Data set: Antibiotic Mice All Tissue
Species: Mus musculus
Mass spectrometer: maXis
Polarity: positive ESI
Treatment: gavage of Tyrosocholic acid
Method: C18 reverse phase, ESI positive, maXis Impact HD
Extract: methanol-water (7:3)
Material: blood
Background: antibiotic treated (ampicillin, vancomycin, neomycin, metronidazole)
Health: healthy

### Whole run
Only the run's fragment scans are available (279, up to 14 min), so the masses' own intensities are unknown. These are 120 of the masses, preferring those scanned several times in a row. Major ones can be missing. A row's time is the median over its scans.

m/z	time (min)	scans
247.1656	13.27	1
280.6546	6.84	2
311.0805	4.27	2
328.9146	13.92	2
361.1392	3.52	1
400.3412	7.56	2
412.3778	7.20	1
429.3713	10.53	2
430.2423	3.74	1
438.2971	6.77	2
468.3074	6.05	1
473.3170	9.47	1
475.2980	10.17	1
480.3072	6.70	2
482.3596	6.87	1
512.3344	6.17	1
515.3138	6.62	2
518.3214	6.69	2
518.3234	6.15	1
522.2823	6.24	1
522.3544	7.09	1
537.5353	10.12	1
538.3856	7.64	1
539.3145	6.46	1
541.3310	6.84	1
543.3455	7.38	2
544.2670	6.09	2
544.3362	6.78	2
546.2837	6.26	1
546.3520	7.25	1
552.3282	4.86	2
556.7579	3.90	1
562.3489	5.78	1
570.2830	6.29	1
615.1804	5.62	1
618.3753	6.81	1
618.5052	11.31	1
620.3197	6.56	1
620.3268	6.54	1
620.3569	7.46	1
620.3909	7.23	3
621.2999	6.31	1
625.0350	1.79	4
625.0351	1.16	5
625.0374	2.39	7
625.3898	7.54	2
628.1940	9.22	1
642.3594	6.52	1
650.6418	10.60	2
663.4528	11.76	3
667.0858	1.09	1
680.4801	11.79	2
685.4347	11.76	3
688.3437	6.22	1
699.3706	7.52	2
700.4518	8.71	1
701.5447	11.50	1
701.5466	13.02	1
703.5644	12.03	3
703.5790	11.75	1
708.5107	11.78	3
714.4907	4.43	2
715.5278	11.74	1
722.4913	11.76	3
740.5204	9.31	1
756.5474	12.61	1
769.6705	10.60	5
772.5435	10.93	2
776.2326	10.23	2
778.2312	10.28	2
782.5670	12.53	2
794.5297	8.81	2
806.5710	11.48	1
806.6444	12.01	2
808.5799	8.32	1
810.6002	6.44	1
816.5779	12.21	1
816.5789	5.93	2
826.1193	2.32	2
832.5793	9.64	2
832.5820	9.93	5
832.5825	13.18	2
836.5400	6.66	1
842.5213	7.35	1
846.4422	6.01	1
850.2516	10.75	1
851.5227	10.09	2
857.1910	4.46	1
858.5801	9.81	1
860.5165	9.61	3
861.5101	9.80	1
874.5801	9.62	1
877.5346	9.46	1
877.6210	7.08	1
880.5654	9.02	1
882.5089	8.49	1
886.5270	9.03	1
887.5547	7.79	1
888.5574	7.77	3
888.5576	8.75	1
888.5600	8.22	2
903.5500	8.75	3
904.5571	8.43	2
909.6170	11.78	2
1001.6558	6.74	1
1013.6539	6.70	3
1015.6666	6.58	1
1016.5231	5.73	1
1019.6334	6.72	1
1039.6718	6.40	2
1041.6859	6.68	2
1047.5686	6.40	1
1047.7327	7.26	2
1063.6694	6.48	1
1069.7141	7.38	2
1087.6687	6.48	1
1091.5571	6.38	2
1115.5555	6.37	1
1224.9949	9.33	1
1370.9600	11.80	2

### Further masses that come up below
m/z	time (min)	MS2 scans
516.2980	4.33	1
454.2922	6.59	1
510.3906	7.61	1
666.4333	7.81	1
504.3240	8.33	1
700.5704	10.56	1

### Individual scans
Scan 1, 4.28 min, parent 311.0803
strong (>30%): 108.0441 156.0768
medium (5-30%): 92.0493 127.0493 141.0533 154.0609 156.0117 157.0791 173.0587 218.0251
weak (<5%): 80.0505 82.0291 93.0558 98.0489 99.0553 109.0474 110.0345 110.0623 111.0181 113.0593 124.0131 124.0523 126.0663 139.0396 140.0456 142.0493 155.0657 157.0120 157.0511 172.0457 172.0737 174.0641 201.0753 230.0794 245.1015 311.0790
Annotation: Neutral formula C12H14N4O4S ([M+H]+); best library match Sulfadimethoxine, SMILES COc1cc(NS(=O)(=O)c2ccc(N)cc2)nc(OC)n1. Ambiguous: Sulfadoxine (COc1ncnc(NS(=O)(=O)c2ccc(N)cc2)c1OC) fits too. Compound class: Benzenoids > Benzene and substituted derivatives.
Fragment ions:
- 80.0505: C5H6N+
- 82.0291: C4H4NO+
- 92.0493: C6H6N+
- 99.0553: C4H7N2O+
- 108.0441: C6H6NO+
- 126.0663: C5H8N3O+
- 127.0493: C5H7N2O2+
- 139.0396: C7H7O3+
- 140.0456: C5H6N3O2+
- 154.0609: C6H8N3O2+
- 156.0117: C6H6NO2S+
- 156.0768: C6H10N3O2+
- 201.0753: C10H9N4O+
- 245.1015: C12H13N4O2+ (loss of H2O2S)
- 311.0790: precursor

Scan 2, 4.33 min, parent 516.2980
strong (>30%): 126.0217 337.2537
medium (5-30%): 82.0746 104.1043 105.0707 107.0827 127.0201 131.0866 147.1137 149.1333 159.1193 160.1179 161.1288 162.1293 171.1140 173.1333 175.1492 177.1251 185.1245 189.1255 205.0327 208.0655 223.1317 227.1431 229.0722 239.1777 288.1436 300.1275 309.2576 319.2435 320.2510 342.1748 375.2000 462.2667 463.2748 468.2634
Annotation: [M+H]+ of C26H45NO7S; probably taurohyocholic acid, CC(CCC(=O)NCCS(=O)(=O)O)C1CCC2C3C(O)C(O)C4CC(O)CCC4(C)C3CCC12C or a near isomer. Estimated probability 0.74. Likely class: Steroids and steroid derivatives.
Fragment ions:
- 105.0707: C8H9+
- 126.0217: C2H8NO3S+
- 127.0201: C6H7OS+
- 149.1333: C11H17+
- 159.1193: C9H19S+
- 173.1333: C13H17+
- 223.1317: C13H19O3+
- 227.1431: C16H19O+
- 229.0722: C7H17O6S+
- 239.1777: C18H23+
- 288.1436: C13H22NO6+
- 300.1275: C14H22NO4S+
- 309.2576: C23H33+
- 342.1748: C17H28NO4S+
- 462.2667: C26H40NO4S+ (loss of 3 H2O)
Candidates for C26H45NO7S [M+H]+, with the chance of each:
- taurohyocholic acid, CC(CCC(=O)NCCS(=O)(=O)O)C1CCC2C3C(O)C(O)C4CC(O)CCC4(C)C3CCC12C 40%
- CC(CC(O)C(=O)NCCS(=O)(=O)O)C1CCC2C3C(O)CC4CC(O)CCC4(C)C3CCC12C 10%
- CC(CCC(=O)NCCS(=O)(=O)O)C1CCC2C3(O)CCC4CC(O)CCC4(C)C3CC(O)C12C 9%
- CC(CCC(=O)NCCS(=O)(=O)O)C1CCC2C3C(O)CC4CC(O)CCC4(C)C3(O)CCC12C 3%
- not listed 38%

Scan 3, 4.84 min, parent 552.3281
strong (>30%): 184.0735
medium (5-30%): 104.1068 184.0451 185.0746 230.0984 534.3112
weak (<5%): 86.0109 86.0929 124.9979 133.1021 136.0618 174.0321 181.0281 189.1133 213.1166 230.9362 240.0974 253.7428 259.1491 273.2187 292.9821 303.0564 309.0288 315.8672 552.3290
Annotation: A weak lead: LPC 18:2;O2, C26H50NO9P, [M+H]+. Estimated probability 0.86.
Fragment ions:
- 104.1068: C5H14NO+
- 552.3290: precursor

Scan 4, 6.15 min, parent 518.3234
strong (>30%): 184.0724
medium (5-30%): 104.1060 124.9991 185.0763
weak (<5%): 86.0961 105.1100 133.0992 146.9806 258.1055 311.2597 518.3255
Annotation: LPC 18:3, C26H48NO7P, [M+H]+; lysophosphatidylcholine by its class-specific fragments. The chain is known only by its carbons and double bonds.
Fragment ions:
- 104.1060: C5H14NO+
- 124.9991: C2H6O4P+
- 518.3255: precursor

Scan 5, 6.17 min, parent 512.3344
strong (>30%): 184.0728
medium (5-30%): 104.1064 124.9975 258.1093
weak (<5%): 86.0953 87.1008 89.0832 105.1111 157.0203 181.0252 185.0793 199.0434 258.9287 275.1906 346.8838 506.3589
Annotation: A weak lead: LPC 16:0;O, C24H50NO8P, [M+H]+. Estimated probability 0.96.
Fragment ions:
- 104.1064: C5H14NO+
- 185.0793: C9H13O4+
- 258.1093: C8H21NO6P+

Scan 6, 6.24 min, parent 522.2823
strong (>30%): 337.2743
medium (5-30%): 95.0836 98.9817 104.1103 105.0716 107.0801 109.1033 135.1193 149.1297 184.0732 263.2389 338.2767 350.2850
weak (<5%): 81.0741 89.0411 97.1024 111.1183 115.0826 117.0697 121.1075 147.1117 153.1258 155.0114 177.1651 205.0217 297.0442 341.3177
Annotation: Probably LPS 18:2, C24H44NO9P, as [M+H]+. A better scan would help confirm this. Estimated probability 0.71.
Fragment ions:
- 337.2743: C21H37O3+

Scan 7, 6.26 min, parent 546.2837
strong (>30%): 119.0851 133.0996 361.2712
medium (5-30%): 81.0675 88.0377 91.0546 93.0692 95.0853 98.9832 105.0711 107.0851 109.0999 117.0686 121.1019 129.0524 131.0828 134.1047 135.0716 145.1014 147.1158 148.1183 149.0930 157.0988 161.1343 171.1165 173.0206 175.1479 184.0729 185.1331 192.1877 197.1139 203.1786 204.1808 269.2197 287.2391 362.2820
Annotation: Probably LPS 20:4, C26H44NO9P, as [M+H]+. Estimated probability 0.89.
Fragment ions:
- 91.0546: C7H7+
- 93.0692: C7H9+
- 95.0853: C7H11+
- 98.9832: H4O4P+
- 107.0851: C8H11+
- 109.0999: C8H13+
- 117.0686: C9H9+
- 119.0851: C9H11+
- 121.1019: C9H13+
- 133.0996: C10H13+
- 145.1014: C11H13+
- 147.1158: C11H15+
- 171.1165: C13H15+
- 173.0206: C3H10O6P+
- 175.1479: C13H19+
- 185.1331: C14H17+
- 203.1786: C15H23+
- 361.2712: C23H37O3+
- 362.2820: C19H41NO3P+

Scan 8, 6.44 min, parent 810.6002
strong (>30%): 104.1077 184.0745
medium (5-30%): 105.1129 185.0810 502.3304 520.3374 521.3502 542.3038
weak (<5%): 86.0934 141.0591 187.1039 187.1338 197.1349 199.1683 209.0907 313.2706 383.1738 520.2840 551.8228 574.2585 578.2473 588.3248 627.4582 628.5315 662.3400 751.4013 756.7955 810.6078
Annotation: phosphatidylcholine; PC 38:4; C46H84NO8P; [M+H]+.
Fragment ions:
- 104.1077: C5H14NO+
- 185.0810: C9H13O4+
- 313.2706: C19H37O3+
- 502.3304: C26H49NO6P+
- 520.3374: C26H51NO7P+
- 628.5315: C40H70NO4+
- 810.6078: precursor

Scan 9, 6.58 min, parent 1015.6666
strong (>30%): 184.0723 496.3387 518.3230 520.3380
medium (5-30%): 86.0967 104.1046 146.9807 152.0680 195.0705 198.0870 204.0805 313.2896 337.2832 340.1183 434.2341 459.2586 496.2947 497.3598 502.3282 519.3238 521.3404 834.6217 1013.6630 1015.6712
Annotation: A weak lead: LPC 17:1, C25H50NO7P, [2M+H]+. This ion alone may not settle the call. Estimated probability 0.66.
Fragment ions:
- 86.0967: C5H12N+
- 204.0805: C15H10N+
- 313.2896: C23H37+
- 337.2832: C20H37N2O2+
- 340.1183: C19H18NO5+
- 1015.6712: precursor

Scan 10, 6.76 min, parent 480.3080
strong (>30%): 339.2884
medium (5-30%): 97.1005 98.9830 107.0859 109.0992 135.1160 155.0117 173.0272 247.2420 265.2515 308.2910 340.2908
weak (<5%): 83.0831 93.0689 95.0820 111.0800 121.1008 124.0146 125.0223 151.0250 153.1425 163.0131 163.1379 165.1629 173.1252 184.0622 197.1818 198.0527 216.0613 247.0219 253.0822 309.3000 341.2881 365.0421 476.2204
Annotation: Fragments are those of a lysophosphatidylethanolamine. Mass fits LPE 18:1, C23H46NO7P, as [M+H]+.
Fragment ions:
- 97.1005: C7H13+
- 98.9830: H4O4P+
- 107.0859: C8H11+
- 111.0800: C7H11O+
- 121.1008: C9H13+
- 124.0146: C2H7NO3P+
- 135.1160: C10H15+
- 247.2420: C18H31+
- 265.2515: C18H33O+
- 339.2884: C21H39O3+

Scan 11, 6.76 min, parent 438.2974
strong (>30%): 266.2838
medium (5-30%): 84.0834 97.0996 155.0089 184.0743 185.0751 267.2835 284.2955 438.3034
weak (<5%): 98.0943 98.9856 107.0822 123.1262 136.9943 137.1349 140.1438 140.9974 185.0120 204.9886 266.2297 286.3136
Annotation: C21H44NO6P, [M+H]+: LPE O-16:1 or an isomer (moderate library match). Compound class: ether lysophosphatidylethanolamine.
Fragment ions:
- 155.0089: C3H8O5P+
- 266.2838: C18H36N+
- 284.2955: C18H38NO+

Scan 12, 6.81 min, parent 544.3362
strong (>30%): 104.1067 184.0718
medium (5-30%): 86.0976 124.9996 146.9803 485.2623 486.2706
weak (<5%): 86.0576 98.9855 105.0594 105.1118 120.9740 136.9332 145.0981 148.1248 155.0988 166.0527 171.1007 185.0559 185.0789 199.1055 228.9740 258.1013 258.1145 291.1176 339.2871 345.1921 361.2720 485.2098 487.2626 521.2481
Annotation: Probably LPC 20:4, C28H50NO7P, as [M+H]+. Estimated probability 0.86.
Fragment ions:
- 104.1067: C5H14NO+
- 124.9996: C2H6O4P+
- 485.2623: C25H42O7P+ (loss of C3H9N)

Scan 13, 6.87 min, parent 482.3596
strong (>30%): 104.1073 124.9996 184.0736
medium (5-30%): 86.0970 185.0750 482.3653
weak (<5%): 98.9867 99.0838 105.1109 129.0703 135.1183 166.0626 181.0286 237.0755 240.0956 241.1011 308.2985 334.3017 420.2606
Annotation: Lipid LPC O-16:0 (C24H52NO6P, [M+H]+), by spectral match.
Fragment ions:
- 86.0970: C5H12N+
- 104.1073: C5H14NO+
- 124.9996: C2H6O4P+
- 166.0626: C5H13NO3P+

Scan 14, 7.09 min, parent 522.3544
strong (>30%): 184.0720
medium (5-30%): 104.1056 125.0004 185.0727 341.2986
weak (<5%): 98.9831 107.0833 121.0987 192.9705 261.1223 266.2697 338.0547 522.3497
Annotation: lysophosphatidylcholine; LPC 18:1; C26H52NO7P; [M+H]+.
Fragment ions:
- 98.9831: H4O4P+
- 104.1056: C5H14NO+
- 125.0004: C2H6O4P+
- 522.3497: precursor

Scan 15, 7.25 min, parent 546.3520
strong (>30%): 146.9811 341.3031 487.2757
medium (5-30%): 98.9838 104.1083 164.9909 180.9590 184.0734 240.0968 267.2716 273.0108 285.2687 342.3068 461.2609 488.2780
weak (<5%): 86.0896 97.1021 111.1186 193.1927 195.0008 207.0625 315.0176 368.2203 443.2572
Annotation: Probably LPC 18:0, C26H54NO7P, as [M+Na]+. Estimated probability 0.75.
Fragment ions:
- 97.1021: C7H13+
- 146.9811: C2H5NaO4P+
- 164.9909: C2H7NaO5P+
- 341.3031: C21H41O3+
- 368.2203: C16H35NO6P+
- 461.2609: C21H43NaO7P+ (loss of C5H11N)
- 487.2757: C23H45NaO7P+ (loss of C3H9N)

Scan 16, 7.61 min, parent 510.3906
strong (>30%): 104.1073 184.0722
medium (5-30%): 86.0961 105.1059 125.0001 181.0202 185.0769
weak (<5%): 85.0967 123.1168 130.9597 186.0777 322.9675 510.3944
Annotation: Probably LPC O-18:0, C26H56NO6P, as [M+H]+. Estimated probability 0.76.
Fragment ions:
- 86.0961: C5H12N+
- 104.1073: C5H14NO+
- 125.0001: C2H6O4P+
- 510.3944: precursor

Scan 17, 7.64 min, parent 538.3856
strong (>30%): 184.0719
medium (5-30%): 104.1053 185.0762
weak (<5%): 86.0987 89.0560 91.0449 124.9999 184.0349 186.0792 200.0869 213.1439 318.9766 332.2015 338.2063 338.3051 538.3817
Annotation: Lipid: LPC 19:0 (C27H56NO7P, [M+H]+). The spectrum gives chain length, not branching or attachment site.
Fragment ions:
- 124.9999: C2H6O4P+
- 538.3817: precursor

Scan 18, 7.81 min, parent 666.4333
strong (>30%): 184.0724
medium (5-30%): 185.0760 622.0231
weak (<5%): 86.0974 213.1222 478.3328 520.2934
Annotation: A weak lead: PC 25:1;O2, C33H64NO10P, [M+H]+. Estimated probability 0.81.

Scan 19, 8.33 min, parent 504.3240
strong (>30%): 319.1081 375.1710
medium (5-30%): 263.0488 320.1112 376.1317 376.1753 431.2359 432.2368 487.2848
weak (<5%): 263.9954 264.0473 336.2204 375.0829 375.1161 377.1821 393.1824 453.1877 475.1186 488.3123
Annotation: Tentatively CC(C)(C)c1cc2c(c(C(C)(C)C)c1)OP(=O)(O)Oc1c(cc(C(C)(C)C)cc1C(C)(C)C)C2 (C29H43O4P, [M+NH4]+). Estimated probability 0.58.
Fragment ions:
- 319.1081: C17H20O4P+
- 375.1710: C21H28O4P+
- 431.2359: C25H36O4P+ (loss of C4H11N)
Candidates for C29H43O4P [M+NH4]+, with the chance of each:
- CC(C)(C)c1cc2c(c(C(C)(C)C)c1)OP(=O)(O)Oc1c(cc(C(C)(C)C)cc1C(C)(C)C)C2 58%
- not listed 42%

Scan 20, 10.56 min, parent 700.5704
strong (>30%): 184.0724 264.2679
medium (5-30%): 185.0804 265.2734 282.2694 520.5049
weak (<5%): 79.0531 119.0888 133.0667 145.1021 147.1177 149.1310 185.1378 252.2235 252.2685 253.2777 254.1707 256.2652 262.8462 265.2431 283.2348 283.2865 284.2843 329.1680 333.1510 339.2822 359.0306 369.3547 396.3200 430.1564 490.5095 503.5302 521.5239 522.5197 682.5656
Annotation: hexosylceramide; HexCer 18:1;O2/16:0; C40H77NO8; [M+H]+.
Fragment ions:
- 185.0804: C9H13O4+
- 252.2685: C17H34N+
- 264.2679: C18H34N+
- 520.5049: C34H66NO2+

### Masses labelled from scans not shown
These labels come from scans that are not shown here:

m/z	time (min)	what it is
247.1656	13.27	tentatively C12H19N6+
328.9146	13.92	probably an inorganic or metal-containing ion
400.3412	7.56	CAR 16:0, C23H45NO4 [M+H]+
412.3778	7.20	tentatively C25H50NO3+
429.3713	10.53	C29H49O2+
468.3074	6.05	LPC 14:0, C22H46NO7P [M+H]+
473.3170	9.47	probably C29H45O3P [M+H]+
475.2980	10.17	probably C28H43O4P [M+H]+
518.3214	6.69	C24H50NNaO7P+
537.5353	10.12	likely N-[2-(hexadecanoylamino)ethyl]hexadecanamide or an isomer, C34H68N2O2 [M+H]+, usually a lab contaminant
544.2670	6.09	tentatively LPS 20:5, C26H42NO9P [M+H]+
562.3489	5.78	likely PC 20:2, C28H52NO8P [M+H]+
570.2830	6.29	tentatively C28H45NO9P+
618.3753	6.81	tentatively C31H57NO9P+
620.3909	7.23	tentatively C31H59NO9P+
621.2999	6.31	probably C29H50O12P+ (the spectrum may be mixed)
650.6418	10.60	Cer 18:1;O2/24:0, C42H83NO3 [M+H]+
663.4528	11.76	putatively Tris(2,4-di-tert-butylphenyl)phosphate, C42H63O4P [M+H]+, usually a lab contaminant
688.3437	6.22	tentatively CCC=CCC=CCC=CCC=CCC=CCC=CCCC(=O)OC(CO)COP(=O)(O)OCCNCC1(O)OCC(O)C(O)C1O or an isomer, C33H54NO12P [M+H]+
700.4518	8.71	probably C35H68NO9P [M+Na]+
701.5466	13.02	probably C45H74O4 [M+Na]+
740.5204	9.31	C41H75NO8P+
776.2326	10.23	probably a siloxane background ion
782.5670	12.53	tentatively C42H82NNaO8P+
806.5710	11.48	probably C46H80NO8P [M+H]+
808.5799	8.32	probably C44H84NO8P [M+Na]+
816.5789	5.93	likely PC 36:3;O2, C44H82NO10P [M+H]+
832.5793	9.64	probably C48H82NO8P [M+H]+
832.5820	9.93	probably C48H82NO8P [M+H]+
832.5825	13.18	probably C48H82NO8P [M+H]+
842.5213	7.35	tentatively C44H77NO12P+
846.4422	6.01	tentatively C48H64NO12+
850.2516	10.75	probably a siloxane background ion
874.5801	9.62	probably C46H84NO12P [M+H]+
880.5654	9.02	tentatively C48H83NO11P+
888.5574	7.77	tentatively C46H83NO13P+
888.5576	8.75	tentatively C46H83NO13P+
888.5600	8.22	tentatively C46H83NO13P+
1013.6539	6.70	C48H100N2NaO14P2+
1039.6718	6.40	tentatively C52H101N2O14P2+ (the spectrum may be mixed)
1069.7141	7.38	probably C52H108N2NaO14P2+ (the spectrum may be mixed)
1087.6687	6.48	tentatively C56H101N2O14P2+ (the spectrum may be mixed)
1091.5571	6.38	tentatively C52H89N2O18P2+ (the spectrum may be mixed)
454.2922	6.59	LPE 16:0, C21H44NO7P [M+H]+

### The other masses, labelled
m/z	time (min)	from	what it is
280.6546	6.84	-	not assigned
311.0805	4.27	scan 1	putatively Sulfadimethoxine or an isomer, C12H14N4O4S [M+H]+, often an added standard
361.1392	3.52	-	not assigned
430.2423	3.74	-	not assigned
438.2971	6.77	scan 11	tentatively LPE O-16:1 or an isomer, C21H44NO6P [M+H]+
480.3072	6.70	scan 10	LPE 18:1, C23H46NO7P [M+H]+
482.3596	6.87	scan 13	putatively LPC O-16:0, C24H52NO6P [M+H]+
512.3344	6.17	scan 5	tentatively LPC 16:0;O, C24H50NO8P [M+H]+
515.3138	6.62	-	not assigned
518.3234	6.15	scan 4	LPC 18:3, C26H48NO7P [M+H]+
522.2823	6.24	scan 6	likely LPS 18:2, C24H44NO9P [M+H]+
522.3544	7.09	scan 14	LPC 18:1, C26H52NO7P [M+H]+
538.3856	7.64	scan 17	LPC 19:0, C27H56NO7P [M+H]+
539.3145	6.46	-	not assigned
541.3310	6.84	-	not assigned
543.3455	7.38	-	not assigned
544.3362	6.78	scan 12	likely LPC 20:4, C28H50NO7P [M+H]+
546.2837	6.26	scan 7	likely LPS 20:4, C26H44NO9P [M+H]+
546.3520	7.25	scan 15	likely LPC 18:0, C26H54NO7P [M+Na]+
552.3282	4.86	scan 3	tentatively LPC 18:2;O2, C26H50NO9P [M+H]+
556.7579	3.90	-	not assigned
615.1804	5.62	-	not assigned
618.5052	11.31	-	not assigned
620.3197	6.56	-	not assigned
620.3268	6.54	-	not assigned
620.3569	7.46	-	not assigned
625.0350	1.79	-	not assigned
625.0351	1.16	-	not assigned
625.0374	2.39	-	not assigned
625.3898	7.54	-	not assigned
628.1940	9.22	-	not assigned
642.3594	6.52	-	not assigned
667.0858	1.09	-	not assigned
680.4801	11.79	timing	probably [M+NH4]+ of the molecule that gives 663.4528 (putatively Tris(2,4-di-tert-butylphenyl)phosphate), usually a lab contaminant
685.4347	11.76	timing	probably [M+Na]+ of the molecule that gives 663.4528 (putatively Tris(2,4-di-tert-butylphenyl)phosphate), usually a lab contaminant
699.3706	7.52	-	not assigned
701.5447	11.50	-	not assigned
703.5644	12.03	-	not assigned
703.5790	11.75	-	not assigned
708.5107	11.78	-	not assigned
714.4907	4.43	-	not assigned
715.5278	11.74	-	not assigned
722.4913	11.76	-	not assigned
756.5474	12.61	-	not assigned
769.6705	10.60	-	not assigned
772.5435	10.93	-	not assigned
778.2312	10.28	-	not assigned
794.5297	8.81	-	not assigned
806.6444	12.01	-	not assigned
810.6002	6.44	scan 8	PC 38:4, C46H84NO8P [M+H]+
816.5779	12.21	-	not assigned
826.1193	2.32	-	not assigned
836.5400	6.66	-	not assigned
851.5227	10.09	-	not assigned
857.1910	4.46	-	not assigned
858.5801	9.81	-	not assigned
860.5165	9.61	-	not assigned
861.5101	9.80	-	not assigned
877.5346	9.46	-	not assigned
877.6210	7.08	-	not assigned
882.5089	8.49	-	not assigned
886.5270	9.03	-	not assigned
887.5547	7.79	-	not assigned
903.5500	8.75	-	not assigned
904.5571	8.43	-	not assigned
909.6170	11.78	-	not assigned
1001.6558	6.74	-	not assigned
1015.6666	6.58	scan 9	tentatively LPC 17:1, C25H50NO7P [2M+H]+
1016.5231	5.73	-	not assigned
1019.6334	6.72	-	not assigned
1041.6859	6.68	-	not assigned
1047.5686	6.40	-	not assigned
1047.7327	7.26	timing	probably [2M+H]+ of the molecule that gives 546.3520 (likely LPC 18:0)
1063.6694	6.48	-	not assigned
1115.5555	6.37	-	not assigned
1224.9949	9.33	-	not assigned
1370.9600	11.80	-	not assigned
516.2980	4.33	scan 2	likely taurohyocholic acid or an isomer, C26H45NO7S [M+H]+
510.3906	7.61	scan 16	likely LPC O-18:0, C26H56NO6P [M+H]+
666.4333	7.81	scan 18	tentatively PC 25:1;O2, C33H64NO10P [M+H]+
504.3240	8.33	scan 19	tentatively CC(C)(C)c1cc2c(c(C(C)(C)C)c1)OP(=O)(O)Oc1c(cc(C(C)(C)C)cc1C(C)(C)C)C2, C29H43O4P [M+NH4]+, usually a lab contaminant
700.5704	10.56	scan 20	HexCer 18:1;O2/16:0, C40H77NO8 [M+H]+

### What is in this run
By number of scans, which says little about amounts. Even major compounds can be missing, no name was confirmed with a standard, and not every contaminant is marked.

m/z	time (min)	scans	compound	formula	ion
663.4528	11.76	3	putatively Tris(2,4-di-tert-butylphenyl)phosphate, usually a lab contaminant	C42H63O4P	[M+H]+
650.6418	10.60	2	Cer 18:1;O2/24:0	C42H83NO3	[M+H]+
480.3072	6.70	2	LPE 18:1	C23H46NO7P	[M+H]+
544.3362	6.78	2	likely LPC 20:4	C28H50NO7P	[M+H]+
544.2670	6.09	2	tentatively LPS 20:5	C26H42NO9P	[M+H]+
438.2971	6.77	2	tentatively LPE O-16:1 or an isomer	C21H44NO6P	[M+H]+
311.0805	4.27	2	putatively Sulfadimethoxine or an isomer, often an added standard	C12H14N4O4S	[M+H]+
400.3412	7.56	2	CAR 16:0	C23H45NO4	[M+H]+
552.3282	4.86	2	tentatively LPC 18:2;O2	C26H50NO9P	[M+H]+
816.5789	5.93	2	likely PC 36:3;O2	C44H82NO10P	[M+H]+
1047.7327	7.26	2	likely LPC 18:0	C26H54NO7P	probably [2M+H]+
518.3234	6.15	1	LPC 18:3	C26H48NO7P	[M+H]+
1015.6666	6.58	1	tentatively LPC 17:1	C25H50NO7P	[2M+H]+
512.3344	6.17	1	tentatively LPC 16:0;O	C24H50NO8P	[M+H]+
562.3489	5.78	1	likely PC 20:2	C28H52NO8P	[M+H]+
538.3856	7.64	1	LPC 19:0	C27H56NO7P	[M+H]+
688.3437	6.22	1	tentatively CCC=CCC=CCC=CCC=CCC=CCC=CCCC(=O)OC(CO)COP(=O)(O)OCCNCC1(O)OCC(O)C(O)C1O or an isomer	C33H54NO12P	[M+H]+
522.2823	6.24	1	likely LPS 18:2	C24H44NO9P	[M+H]+
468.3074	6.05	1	LPC 14:0	C22H46NO7P	[M+H]+
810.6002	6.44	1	PC 38:4	C46H84NO8P	[M+H]+
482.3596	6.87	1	putatively LPC O-16:0	C24H52NO6P	[M+H]+
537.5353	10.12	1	likely N-[2-(hexadecanoylamino)ethyl]hexadecanamide or an isomer, usually a lab contaminant	C34H68N2O2	[M+H]+
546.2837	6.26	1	likely LPS 20:4	C26H44NO9P	[M+H]+
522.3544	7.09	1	LPC 18:1	C26H52NO7P	[M+H]+
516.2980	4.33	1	likely taurohyocholic acid or an isomer	C26H45NO7S	[M+H]+
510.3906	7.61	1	likely LPC O-18:0	C26H56NO6P	[M+H]+
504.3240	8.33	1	tentatively CC(C)(C)c1cc2c(c(C(C)(C)C)c1)OP(=O)(O)Oc1c(cc(C(C)(C)C)cc1C(C)(C)C)C2, usually a lab contaminant	C29H43O4P	[M+NH4]+
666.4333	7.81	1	tentatively PC 25:1;O2	C33H64NO10P	[M+H]+
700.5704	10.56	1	HexCer 18:1;O2/16:0	C40H77NO8	[M+H]+
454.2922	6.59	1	LPE 16:0	C21H44NO7P	[M+H]+